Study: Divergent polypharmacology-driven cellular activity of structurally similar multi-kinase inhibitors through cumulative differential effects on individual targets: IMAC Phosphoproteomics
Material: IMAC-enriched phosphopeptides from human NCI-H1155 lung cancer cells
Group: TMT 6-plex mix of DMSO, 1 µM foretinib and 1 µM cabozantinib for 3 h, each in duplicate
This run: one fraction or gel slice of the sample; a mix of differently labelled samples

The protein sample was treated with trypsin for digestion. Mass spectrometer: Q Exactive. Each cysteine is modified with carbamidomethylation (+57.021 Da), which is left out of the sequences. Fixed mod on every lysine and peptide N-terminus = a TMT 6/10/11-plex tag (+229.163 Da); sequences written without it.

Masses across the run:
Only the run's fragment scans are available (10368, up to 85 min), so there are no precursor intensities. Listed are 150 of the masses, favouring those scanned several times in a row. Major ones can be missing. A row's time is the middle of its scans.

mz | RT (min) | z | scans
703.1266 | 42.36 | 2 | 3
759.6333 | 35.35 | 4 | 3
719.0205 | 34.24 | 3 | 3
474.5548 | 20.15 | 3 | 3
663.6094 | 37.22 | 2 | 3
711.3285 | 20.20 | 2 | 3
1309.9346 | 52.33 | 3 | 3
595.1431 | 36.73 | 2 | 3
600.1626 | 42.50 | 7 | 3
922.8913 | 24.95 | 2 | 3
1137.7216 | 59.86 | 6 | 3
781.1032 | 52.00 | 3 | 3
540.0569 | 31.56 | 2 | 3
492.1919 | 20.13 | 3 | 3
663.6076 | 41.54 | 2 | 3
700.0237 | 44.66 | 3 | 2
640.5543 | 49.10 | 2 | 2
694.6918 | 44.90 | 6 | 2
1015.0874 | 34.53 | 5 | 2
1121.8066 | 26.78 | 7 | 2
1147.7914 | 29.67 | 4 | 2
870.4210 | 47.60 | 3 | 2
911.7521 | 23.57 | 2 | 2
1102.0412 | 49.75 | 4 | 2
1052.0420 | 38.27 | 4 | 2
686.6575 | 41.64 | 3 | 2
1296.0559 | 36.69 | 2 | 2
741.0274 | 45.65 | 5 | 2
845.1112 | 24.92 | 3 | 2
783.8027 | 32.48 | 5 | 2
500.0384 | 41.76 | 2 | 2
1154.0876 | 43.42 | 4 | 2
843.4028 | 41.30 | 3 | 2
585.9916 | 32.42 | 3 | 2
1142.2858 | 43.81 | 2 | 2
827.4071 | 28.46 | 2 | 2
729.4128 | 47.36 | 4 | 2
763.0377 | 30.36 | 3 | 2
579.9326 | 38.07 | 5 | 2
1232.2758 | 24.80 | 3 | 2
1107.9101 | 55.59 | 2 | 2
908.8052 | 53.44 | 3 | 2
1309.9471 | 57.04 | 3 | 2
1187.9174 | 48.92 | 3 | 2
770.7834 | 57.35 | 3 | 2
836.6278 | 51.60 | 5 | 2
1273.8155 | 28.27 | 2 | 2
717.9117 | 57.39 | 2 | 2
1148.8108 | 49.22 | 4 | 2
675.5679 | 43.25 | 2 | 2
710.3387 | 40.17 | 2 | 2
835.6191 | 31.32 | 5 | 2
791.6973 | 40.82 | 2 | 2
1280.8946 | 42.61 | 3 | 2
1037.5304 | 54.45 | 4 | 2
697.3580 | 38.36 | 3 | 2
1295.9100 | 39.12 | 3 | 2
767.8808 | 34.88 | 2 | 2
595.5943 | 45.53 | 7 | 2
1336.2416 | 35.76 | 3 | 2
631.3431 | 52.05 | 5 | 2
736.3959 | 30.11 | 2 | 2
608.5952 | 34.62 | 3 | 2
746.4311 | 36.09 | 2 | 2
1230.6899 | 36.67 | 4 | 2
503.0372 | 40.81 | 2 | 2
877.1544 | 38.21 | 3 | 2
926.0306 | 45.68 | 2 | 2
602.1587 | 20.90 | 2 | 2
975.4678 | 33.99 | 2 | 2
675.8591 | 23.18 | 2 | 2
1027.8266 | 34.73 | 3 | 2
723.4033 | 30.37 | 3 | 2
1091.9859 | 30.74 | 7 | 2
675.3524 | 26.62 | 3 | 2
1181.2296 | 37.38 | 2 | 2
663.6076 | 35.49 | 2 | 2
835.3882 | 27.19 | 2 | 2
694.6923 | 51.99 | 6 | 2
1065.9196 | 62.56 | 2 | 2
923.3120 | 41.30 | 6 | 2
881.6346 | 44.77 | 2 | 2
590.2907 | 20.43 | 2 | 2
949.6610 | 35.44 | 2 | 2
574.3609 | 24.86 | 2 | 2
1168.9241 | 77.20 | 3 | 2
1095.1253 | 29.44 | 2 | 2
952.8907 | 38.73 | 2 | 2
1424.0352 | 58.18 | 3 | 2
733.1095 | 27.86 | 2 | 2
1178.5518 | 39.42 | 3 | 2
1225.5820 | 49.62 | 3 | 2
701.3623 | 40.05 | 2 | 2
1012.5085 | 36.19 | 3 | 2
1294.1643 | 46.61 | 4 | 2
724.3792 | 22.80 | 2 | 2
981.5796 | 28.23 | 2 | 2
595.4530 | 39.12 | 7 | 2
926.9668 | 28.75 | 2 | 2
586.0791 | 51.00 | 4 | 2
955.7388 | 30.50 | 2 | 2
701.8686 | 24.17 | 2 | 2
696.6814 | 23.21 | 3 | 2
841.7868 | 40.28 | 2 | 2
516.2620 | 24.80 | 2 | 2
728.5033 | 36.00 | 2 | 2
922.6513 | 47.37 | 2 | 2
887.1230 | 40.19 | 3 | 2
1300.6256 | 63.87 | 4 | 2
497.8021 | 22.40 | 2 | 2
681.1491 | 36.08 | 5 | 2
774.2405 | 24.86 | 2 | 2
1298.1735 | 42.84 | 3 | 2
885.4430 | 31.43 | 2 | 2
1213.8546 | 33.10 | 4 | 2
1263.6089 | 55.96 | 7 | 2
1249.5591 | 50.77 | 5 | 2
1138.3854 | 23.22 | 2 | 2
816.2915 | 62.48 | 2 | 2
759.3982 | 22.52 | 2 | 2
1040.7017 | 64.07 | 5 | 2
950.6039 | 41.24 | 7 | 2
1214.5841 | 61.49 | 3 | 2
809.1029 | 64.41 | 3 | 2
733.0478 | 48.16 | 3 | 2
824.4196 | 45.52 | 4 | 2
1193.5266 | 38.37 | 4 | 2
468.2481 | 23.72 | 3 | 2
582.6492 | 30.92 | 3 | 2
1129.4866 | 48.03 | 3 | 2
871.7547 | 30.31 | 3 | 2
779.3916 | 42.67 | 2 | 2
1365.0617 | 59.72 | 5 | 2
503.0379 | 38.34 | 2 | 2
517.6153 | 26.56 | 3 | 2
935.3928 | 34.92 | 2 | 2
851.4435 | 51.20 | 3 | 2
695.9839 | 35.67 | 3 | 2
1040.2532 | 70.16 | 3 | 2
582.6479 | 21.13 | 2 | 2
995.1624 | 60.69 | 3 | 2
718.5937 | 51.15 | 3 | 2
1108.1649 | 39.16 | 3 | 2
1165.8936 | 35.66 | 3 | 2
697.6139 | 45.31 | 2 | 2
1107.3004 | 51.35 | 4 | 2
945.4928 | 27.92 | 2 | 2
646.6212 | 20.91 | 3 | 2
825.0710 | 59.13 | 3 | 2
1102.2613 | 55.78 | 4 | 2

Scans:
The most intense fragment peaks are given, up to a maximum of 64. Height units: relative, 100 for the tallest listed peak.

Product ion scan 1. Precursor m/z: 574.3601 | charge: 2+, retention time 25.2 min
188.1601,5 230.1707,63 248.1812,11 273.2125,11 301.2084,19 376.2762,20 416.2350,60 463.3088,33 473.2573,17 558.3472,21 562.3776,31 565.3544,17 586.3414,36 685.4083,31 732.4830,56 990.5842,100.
Annotated peaks:
y1 +K	376.2762
y2 +S	463.3088
y3 +V	562.3776
y5 +GI	732.4830
b1 +A	301.2084
b2 +D	416.2350
b3 +G	473.2573
b4 +I	586.3414
b5 +V	685.4083
a1	273.2125
a4	558.3472
precursor-H2O²⁺	565.3544
whole tag	230.1707
Proposed peptides:
1. ADGIVSK (prob. 0.99)
Protein: Small ribosomal subunit protein eS21 (RPS21, P63220)

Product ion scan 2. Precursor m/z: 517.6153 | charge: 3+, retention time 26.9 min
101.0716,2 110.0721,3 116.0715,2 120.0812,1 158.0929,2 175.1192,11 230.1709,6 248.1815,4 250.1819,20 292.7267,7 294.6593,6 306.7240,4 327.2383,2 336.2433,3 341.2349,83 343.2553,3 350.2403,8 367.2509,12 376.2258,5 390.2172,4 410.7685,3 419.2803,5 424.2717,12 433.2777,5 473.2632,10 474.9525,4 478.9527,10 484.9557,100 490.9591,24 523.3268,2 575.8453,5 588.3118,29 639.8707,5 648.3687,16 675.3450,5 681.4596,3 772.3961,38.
Annotated peaks:
y1 +R	175.1192
y5	588.3118
y5²⁺	294.6593
y6 +S	675.3450
y7 +P	772.3961
b1 +L	343.2553
b2²⁺ +R	250.1819
b3²⁺ +L	306.7240
y1-NH3	158.0929
b4-H3PO4	681.4596
b4-H3PO4²⁺	341.2349
b6-H3PO4²⁺	433.2777
b6-H2O²⁺	473.2632
b9-H3PO4²⁺	575.8453
b10-H3PO4²⁺	639.8707
precursor-H3PO4³⁺	484.9557
Q immonium	101.0716
whole tag	230.1709
Proposed peptides:
1. LRLS(+79.97)PSPTSQR (prob. 0.99)
Protein: Prelamin-A/C (LMNA, P02545)

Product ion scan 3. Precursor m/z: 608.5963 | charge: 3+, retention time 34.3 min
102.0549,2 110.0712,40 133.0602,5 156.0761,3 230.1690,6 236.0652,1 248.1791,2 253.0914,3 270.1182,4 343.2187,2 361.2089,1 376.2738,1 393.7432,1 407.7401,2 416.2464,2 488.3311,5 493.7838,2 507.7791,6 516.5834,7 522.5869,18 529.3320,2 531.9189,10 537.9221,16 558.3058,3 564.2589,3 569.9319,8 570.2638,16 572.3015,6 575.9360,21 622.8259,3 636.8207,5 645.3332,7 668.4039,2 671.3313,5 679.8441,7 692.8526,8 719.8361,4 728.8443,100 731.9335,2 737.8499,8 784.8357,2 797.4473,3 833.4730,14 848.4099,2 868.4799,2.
Annotated peaks:
y1 +N	133.0602
y2 +H	270.1182
b1 +W	416.2464
b2 +L	529.3320
b3²⁺ +R	343.2187
b4²⁺ +E	407.7401
b6²⁺ +AE	507.7791
b7²⁺ +E	572.3015
b8²⁺ +E	636.8207
y2-NH3	253.0914
b3-NH3	668.4039
b4-NH3	797.4473
b5-NH3	868.4799
b9-H3PO4²⁺	671.3313
b10-H3PO4²⁺	728.8443
precursor-H3PO4³⁺	575.9360
E immonium	102.0549
H immonium	110.0712
whole tag	230.1690
Proposed peptides:
1. WLREAEEES(+79.97)DHN (prob. 0.99)
Protein: Eukaryotic translation initiation factor 4 gamma 1 (EIF4G1, Q04637)

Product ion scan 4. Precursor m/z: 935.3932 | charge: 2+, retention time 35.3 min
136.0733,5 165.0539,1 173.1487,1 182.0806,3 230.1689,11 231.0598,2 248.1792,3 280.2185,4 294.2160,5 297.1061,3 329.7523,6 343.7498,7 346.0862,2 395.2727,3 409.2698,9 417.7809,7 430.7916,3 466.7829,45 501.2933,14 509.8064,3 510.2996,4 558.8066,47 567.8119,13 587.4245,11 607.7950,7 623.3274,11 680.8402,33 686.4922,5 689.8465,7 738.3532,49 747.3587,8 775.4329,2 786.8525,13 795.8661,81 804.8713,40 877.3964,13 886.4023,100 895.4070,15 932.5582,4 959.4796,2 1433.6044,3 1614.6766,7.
Annotated peaks:
y1 +Y	182.0806
y2 +D	297.1061
b1 +K	587.4245
b2 +V	686.4922
b4 +MD	932.5582
b6²⁺ +S(+79.97)D	607.7950
b5-H3PO4²⁺	501.2933
b6-H3PO4²⁺	558.8066
b7-H3PO4²⁺	623.3274
b8-H3PO4²⁺	680.8402
b9-H3PO4²⁺	738.3532
b10-H3PO4²⁺	795.8661
precursor-H3PO4²⁺	886.4023
int DD	231.0598
int DDD	346.0862
Y immonium	136.0733
whole tag	230.1689
Proposed peptides:
1. KVMDS(+79.97)DEDDDY (prob. 0.99)
Protein: Programmed cell death protein 5 (PDCD5, O14737)

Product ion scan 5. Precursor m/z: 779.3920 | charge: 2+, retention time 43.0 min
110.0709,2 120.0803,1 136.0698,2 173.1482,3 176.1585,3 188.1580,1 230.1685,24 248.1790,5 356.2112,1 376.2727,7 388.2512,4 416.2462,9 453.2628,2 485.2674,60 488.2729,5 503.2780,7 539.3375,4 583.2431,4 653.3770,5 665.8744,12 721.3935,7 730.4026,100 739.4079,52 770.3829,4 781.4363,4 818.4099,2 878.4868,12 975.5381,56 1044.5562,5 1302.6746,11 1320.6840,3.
Annotated peaks:
y1 +K	376.2727
y2 +Y	539.3375
y3 +N	653.3770
y4 +Q	781.4363
y5 +P	878.4868
y6 +P	975.5381
y6²⁺	488.2729
b1 +W	416.2462
b2 +S(+79.97)	583.2431
y7-H3PO4	1044.5562
b2-H3PO4	485.2674
a1	388.2512
precursor-H3PO4²⁺	730.4026
precursor-H2O²⁺	770.3829
whole tag	230.1685
Proposed peptides:
1. WS(+79.97)PPQNYK (prob. 0.99)
Protein: Abscission/NoCut checkpoint regulator (ZFYVE19, Q96K21)

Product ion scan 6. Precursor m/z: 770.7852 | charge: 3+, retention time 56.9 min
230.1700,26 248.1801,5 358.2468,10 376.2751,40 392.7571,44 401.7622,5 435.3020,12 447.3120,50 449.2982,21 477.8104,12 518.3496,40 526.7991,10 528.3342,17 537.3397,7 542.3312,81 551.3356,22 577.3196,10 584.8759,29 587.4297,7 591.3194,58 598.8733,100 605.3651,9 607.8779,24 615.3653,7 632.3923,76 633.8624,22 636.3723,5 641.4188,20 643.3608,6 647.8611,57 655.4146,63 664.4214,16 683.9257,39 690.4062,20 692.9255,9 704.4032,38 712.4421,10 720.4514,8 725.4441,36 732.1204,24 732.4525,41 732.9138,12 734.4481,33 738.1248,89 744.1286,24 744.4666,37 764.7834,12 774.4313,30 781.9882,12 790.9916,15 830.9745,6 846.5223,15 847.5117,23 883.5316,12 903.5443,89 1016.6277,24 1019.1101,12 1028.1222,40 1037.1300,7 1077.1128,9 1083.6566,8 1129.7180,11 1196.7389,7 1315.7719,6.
Annotated peaks:
y1 +K	376.2751
y2 +A	447.3120
y3 +A	518.3496
y4 +N	632.3923
y6 +TL	846.5223
y7 +G	903.5443
y8 +I	1016.6277
y9 +L	1129.7180
y11 +GE	1315.7719
b1 +K	587.4297
b2²⁺ +Q	358.2468
b5²⁺ +S(+79.97)LG	526.7991
b6²⁺ +E	591.3194
b7²⁺ +L	647.8611
b8²⁺ +I	704.4032
b9²⁺ +G	732.9138
y4-NH3	615.3653
b3-H3PO4²⁺	392.7571
b4-H3PO4²⁺	449.2982
b5-H3PO4²⁺	477.8104
b6-H3PO4	1083.6566
b6-H3PO4²⁺	542.3312
b7-H3PO4	1196.7389
b7-H3PO4²⁺	598.8733
b8-H3PO4²⁺	655.4146
b9-H3PO4²⁺	683.9257
b10-H3PO4²⁺	734.4481
b10-H2O²⁺	774.4313
b11-H3PO4²⁺	790.9916
b11-H2O²⁺	830.9745
b13-H3PO4²⁺	883.5316
precursor-H3PO4³⁺	738.1248
precursor-H2O³⁺	764.7834
whole tag	230.1700
Proposed peptides:
1. KQS(+79.97)LGELIGTLNAAK (prob. 0.99)
Protein: Triosephosphate isomerase (TPI1, P60174)

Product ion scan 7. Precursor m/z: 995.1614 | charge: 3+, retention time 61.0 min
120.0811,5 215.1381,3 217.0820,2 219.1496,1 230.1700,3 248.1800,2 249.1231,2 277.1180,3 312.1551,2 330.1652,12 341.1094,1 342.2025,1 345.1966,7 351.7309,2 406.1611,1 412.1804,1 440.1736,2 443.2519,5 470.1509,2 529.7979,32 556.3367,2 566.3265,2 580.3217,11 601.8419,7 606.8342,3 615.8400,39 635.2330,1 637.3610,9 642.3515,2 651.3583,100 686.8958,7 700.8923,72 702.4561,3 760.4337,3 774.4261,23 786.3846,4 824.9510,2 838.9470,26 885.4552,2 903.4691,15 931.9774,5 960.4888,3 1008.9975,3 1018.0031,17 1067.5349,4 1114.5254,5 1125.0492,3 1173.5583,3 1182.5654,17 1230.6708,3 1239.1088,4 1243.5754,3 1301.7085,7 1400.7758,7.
Annotated peaks:
b1 +D	345.1966
b2 +K	702.4561
b2²⁺	351.7309
b6²⁺	529.7979
b7²⁺ +T	580.3217
b8 +A	1230.6708
b8²⁺	615.8400
b9 +A	1301.7085
b9²⁺	651.3583
b10 +V	1400.7758
b10²⁺	700.8923
b11²⁺ +F	774.4261
b12²⁺ +E	838.9470
b13²⁺ +E	903.4691
b14²⁺ +G	931.9774
b15²⁺ +G	960.4888
b16²⁺ +D	1018.0031
b17²⁺ +V	1067.5349
b18²⁺ +D	1125.0492
b19²⁺ +D	1182.5654
b20²⁺ +L	1239.1088
y2-CH4SO	215.1381
y3-CH4SO	330.1652
y4-CH4SO	443.2519
y5-CH4SO	556.3367
y7-CH4SO	786.3846
y8-CH4SO	885.4552
y11-CH4SO	1114.5254
y12-CH4SO	1243.5754
b8-H2O²⁺	606.8342
b9-H2O²⁺	642.3515
b16-H2O²⁺	1008.9975
b19-H2O²⁺	1173.5583
int DT	217.0820
int FE-CO	249.1231
int FE	277.1180
int DLL	342.2025
int FEE	406.1611
F immonium	120.0811
whole tag	230.1700
Proposed peptides:
1. DKPSGDTAAVFEEGGDVDDLLDM(+15.99)I (prob. 0.99)
Protein: X-ray repair cross-complementing protein 5 (XRCC5, P13010)

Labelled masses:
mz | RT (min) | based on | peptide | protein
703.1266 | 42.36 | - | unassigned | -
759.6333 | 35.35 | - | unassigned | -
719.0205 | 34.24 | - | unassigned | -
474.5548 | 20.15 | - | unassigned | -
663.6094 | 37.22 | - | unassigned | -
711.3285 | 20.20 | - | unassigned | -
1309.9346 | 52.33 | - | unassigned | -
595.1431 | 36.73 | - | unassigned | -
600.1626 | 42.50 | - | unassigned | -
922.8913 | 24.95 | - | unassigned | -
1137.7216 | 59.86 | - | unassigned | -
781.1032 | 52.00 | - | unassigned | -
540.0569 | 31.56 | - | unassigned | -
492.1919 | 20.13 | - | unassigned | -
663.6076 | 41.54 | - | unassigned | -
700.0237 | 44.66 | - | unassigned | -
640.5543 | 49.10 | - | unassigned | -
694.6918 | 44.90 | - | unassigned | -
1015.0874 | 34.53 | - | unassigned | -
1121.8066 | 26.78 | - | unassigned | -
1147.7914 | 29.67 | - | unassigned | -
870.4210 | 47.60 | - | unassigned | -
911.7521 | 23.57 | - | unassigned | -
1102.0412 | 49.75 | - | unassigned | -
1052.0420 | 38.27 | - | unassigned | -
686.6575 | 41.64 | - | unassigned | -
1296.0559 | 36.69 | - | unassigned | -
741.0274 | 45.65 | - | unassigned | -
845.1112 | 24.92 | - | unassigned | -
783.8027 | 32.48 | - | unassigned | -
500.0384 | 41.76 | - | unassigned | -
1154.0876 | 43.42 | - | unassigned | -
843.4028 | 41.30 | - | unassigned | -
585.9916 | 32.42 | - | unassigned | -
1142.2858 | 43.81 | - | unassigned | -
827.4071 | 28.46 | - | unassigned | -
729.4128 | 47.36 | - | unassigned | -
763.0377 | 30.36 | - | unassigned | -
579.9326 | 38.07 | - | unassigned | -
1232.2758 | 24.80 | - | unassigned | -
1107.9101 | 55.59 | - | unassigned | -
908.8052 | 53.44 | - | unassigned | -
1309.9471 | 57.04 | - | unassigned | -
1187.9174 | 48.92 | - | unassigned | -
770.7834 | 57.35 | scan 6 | KQS(+79.97)LGELIGTLNAAK | TPI1
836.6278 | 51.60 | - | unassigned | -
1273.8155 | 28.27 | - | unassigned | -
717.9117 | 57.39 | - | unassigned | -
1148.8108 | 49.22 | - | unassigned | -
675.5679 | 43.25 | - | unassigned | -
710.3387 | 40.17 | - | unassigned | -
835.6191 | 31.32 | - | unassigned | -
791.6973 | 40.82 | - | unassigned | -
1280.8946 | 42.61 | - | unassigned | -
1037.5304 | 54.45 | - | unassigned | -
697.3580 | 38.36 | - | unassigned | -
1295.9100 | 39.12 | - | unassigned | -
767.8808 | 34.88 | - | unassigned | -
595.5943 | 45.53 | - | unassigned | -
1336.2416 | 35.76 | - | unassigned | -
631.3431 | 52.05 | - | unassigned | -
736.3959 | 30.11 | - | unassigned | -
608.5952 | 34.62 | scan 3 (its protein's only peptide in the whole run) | WLREAEEES(+79.97)DHN | EIF4G1 (rests on one peptide)
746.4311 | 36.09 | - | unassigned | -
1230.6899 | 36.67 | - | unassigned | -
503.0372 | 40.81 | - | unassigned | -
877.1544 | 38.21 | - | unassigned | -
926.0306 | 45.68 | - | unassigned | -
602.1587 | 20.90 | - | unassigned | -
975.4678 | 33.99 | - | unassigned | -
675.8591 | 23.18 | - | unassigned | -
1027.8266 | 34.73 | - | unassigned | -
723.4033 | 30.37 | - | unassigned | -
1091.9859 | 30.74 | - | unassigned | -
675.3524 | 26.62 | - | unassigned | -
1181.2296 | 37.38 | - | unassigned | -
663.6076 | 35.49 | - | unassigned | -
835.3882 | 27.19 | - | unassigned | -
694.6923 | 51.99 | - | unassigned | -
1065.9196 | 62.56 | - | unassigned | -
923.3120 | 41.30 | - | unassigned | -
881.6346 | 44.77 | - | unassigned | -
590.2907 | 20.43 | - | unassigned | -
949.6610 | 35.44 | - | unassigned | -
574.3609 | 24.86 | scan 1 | ADGIVSK | RPS21
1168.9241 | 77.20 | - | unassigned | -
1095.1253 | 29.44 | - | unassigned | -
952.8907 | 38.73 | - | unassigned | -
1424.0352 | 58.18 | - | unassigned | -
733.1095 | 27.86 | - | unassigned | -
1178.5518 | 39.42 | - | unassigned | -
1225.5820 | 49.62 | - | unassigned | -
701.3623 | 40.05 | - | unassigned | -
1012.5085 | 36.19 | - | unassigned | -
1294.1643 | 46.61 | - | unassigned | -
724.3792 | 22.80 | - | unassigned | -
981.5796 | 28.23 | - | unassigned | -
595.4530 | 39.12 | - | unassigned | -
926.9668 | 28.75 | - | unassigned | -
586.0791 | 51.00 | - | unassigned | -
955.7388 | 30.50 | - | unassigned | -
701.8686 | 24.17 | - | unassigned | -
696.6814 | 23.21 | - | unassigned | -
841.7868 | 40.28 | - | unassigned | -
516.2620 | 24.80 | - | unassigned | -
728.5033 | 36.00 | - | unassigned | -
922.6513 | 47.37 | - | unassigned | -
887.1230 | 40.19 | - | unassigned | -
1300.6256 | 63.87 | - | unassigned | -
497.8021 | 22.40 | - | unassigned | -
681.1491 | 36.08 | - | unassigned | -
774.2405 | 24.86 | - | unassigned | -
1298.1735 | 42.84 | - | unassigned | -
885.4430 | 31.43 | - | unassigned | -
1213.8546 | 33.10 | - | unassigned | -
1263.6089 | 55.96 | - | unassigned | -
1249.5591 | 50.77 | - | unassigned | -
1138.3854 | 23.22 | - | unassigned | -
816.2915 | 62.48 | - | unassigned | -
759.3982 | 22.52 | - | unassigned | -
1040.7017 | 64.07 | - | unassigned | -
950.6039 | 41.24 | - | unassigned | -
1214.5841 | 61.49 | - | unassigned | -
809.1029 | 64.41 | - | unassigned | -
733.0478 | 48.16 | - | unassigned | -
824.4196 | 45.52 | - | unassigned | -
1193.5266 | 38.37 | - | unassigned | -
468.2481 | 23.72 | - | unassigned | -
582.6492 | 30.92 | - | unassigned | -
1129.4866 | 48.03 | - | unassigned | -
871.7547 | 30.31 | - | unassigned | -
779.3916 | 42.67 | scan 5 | WS(+79.97)PPQNYK | ZFYVE19
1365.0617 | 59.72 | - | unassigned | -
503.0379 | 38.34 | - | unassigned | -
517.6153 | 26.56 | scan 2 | LRLS(+79.97)PSPTSQR | LMNA
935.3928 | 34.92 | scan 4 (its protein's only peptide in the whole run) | KVMDS(+79.97)DEDDDY | PDCD5 (rests on one peptide)
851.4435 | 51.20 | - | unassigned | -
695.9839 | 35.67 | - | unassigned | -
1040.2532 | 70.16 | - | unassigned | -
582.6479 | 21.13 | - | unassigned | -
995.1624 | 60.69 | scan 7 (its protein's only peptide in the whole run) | DKPSGDTAAVFEEGGDVDDLLDM(+15.99)I | XRCC5 (rests on one peptide)
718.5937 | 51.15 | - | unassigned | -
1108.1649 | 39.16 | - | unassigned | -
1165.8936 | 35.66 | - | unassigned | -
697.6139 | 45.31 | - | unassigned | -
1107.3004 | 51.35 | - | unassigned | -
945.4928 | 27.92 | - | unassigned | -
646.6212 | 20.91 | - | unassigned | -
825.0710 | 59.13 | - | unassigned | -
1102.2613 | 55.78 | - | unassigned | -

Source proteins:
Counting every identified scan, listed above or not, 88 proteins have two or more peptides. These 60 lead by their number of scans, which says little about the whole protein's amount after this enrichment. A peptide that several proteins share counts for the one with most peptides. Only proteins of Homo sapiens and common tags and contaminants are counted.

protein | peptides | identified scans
Serine/arginine repetitive matrix protein 2 (SRRM2, Q9UQ35) | 6 | 7
Heat shock protein HSP 90-beta (HSP90AB1, P08238) | 6 | 7
Serine/arginine repetitive matrix protein 1 (SRRM1, Q8IYB3) | 5 | 7
Tubulin alpha-1A chain (TUBA1A, Q71U36) (or a close relative) | 5 | 6
Triosephosphate isomerase (TPI1, P60174) | 2 | 6
Endoplasmin (HSP90B1, P14625) | 4 | 5
Glyceraldehyde-3-phosphate dehydrogenase (GAPDH, P04406) | 3 | 5
Prelamin-A/C (LMNA, P02545) | 3 | 5
Nuclear cap-binding protein subunit 3 (NCBP3, Q53F19) | 2 | 5
Heat shock cognate 71 kDa protein (HSPA8, P11142) | 4 | 4
Interleukin enhancer-binding factor 3 (ILF3, Q12906) | 4 | 4
Phosphoglycerate kinase 1 (PGK1, P00558) | 3 | 4
Afadin (AFDN, P55196) | 3 | 4
Lupus La protein (SSB, P05455) | 3 | 4
Calcyclin-binding protein (CACYBP, Q9HB71) | 2 | 4
Bcl-2-associated transcription factor 1 (BCLAF1, Q9NYF8) | 2 | 4
Stathmin (STMN1, P16949) | 2 | 4
Lamin-B1 (LMNB1, P20700) | 3 | 3
Cofilin-1 (CFL1, P23528) | 3 | 3
Chromosome alignment-maintaining phosphoprotein 1 (CHAMP1, Q96JM3) | 3 | 3
Spectrin beta chain, non-erythrocytic 1 (SPTBN1, Q01082) | 3 | 3
Myosin-10 (MYH10, P35580) | 3 | 3
Nucleophosmin (NPM1, P06748) | 3 | 3
Girdin (CCDC88A, Q3V6T2) | 2 | 3
Nipped-B-like protein (NIPBL, Q6KC79) | 2 | 3
Nucleolar transcription factor 1 (UBTF, P17480) | 2 | 3
14-3-3 protein epsilon (YWHAE, P62258) | 2 | 3
Histone H1.4 (H1-4, P10412) | 2 | 3
26S proteasome non-ATPase regulatory subunit 1 (PSMD1, Q99460) | 2 | 3
TP53-binding protein 1 (TP53BP1, Q12888) | 2 | 3
Treacle protein (TCOF1, Q13428) | 2 | 3
Vigilin (HDLBP, Q00341) | 2 | 3
T-complex protein 1 subunit theta (CCT8, P50990) | 2 | 3
High mobility group protein B1 (HMGB1, P09429) (or a close relative) | 2 | 2
Heterogeneous nuclear ribonucleoprotein U (HNRNPU, Q00839) | 2 | 2
Heat shock protein HSP 90-alpha (HSP90AA1, P07900) | 2 | 2
SH3 domain-containing kinase-binding protein 1 (SH3KBP1, Q96B97) | 2 | 2
Transforming acidic coiled-coil-containing protein 2 (TACC2, O95359) | 2 | 2
Tubulin beta-3 chain (TUBB3, Q13509) (or a close relative) | 2 | 2
Eukaryotic translation initiation factor 3 subunit A (EIF3A, Q14152) | 2 | 2
Heterogeneous nuclear ribonucleoprotein H (HNRNPH1, P31943) | 2 | 2
Eukaryotic initiation factor 4A-I (EIF4A1, P60842) | 2 | 2
Protein diaphanous homolog 1 (DIAPH1, O60610) | 2 | 2
Cytoplasmic dynein 1 heavy chain 1 (DYNC1H1, Q14204) | 2 | 2
Heterogeneous nuclear ribonucleoproteins C1/C2 (HNRNPC, P07910) (or a close relative) | 2 | 2
L-lactate dehydrogenase B chain (LDHB, P07195) | 2 | 2
Nuclear ubiquitous casein and cyclin-dependent kinase substrate 1 (NUCKS1, Q9H1E3) | 2 | 2
Pre-mRNA cleavage complex 2 protein Pcf11 (PCF11, O94913) | 2 | 2
Synaptic vesicle glycoprotein 2A (SV2A, Q7L0J3) | 2 | 2
Transgelin-2 (TAGLN2, P37802) | 2 | 2
Fructose-bisphosphate aldolase A (ALDOA, P04075) | 2 | 2
ATP-dependent RNA helicase A (DHX9, Q08211) | 2 | 2
Inorganic pyrophosphatase (PPA1, Q15181) | 2 | 2
Lamina-associated polypeptide 2, isoforms beta/gamma (TMPO, P42167) | 2 | 2
Protein scribble homolog (SCRIB, Q14160) | 2 | 2
T-complex protein 1 subunit epsilon (CCT5, P48643) | 2 | 2
WD repeat-containing protein 44 (WDR44, Q5JSH3) | 2 | 2
ATP-dependent RNA helicase DDX19A (DDX19A, Q9NUU7) (or a close relative) | 2 | 2
Filamin-A (FLNA, P21333) | 2 | 2
E3 ubiquitin-protein ligase HECTD1 (HECTD1, Q9ULT8) | 2 | 2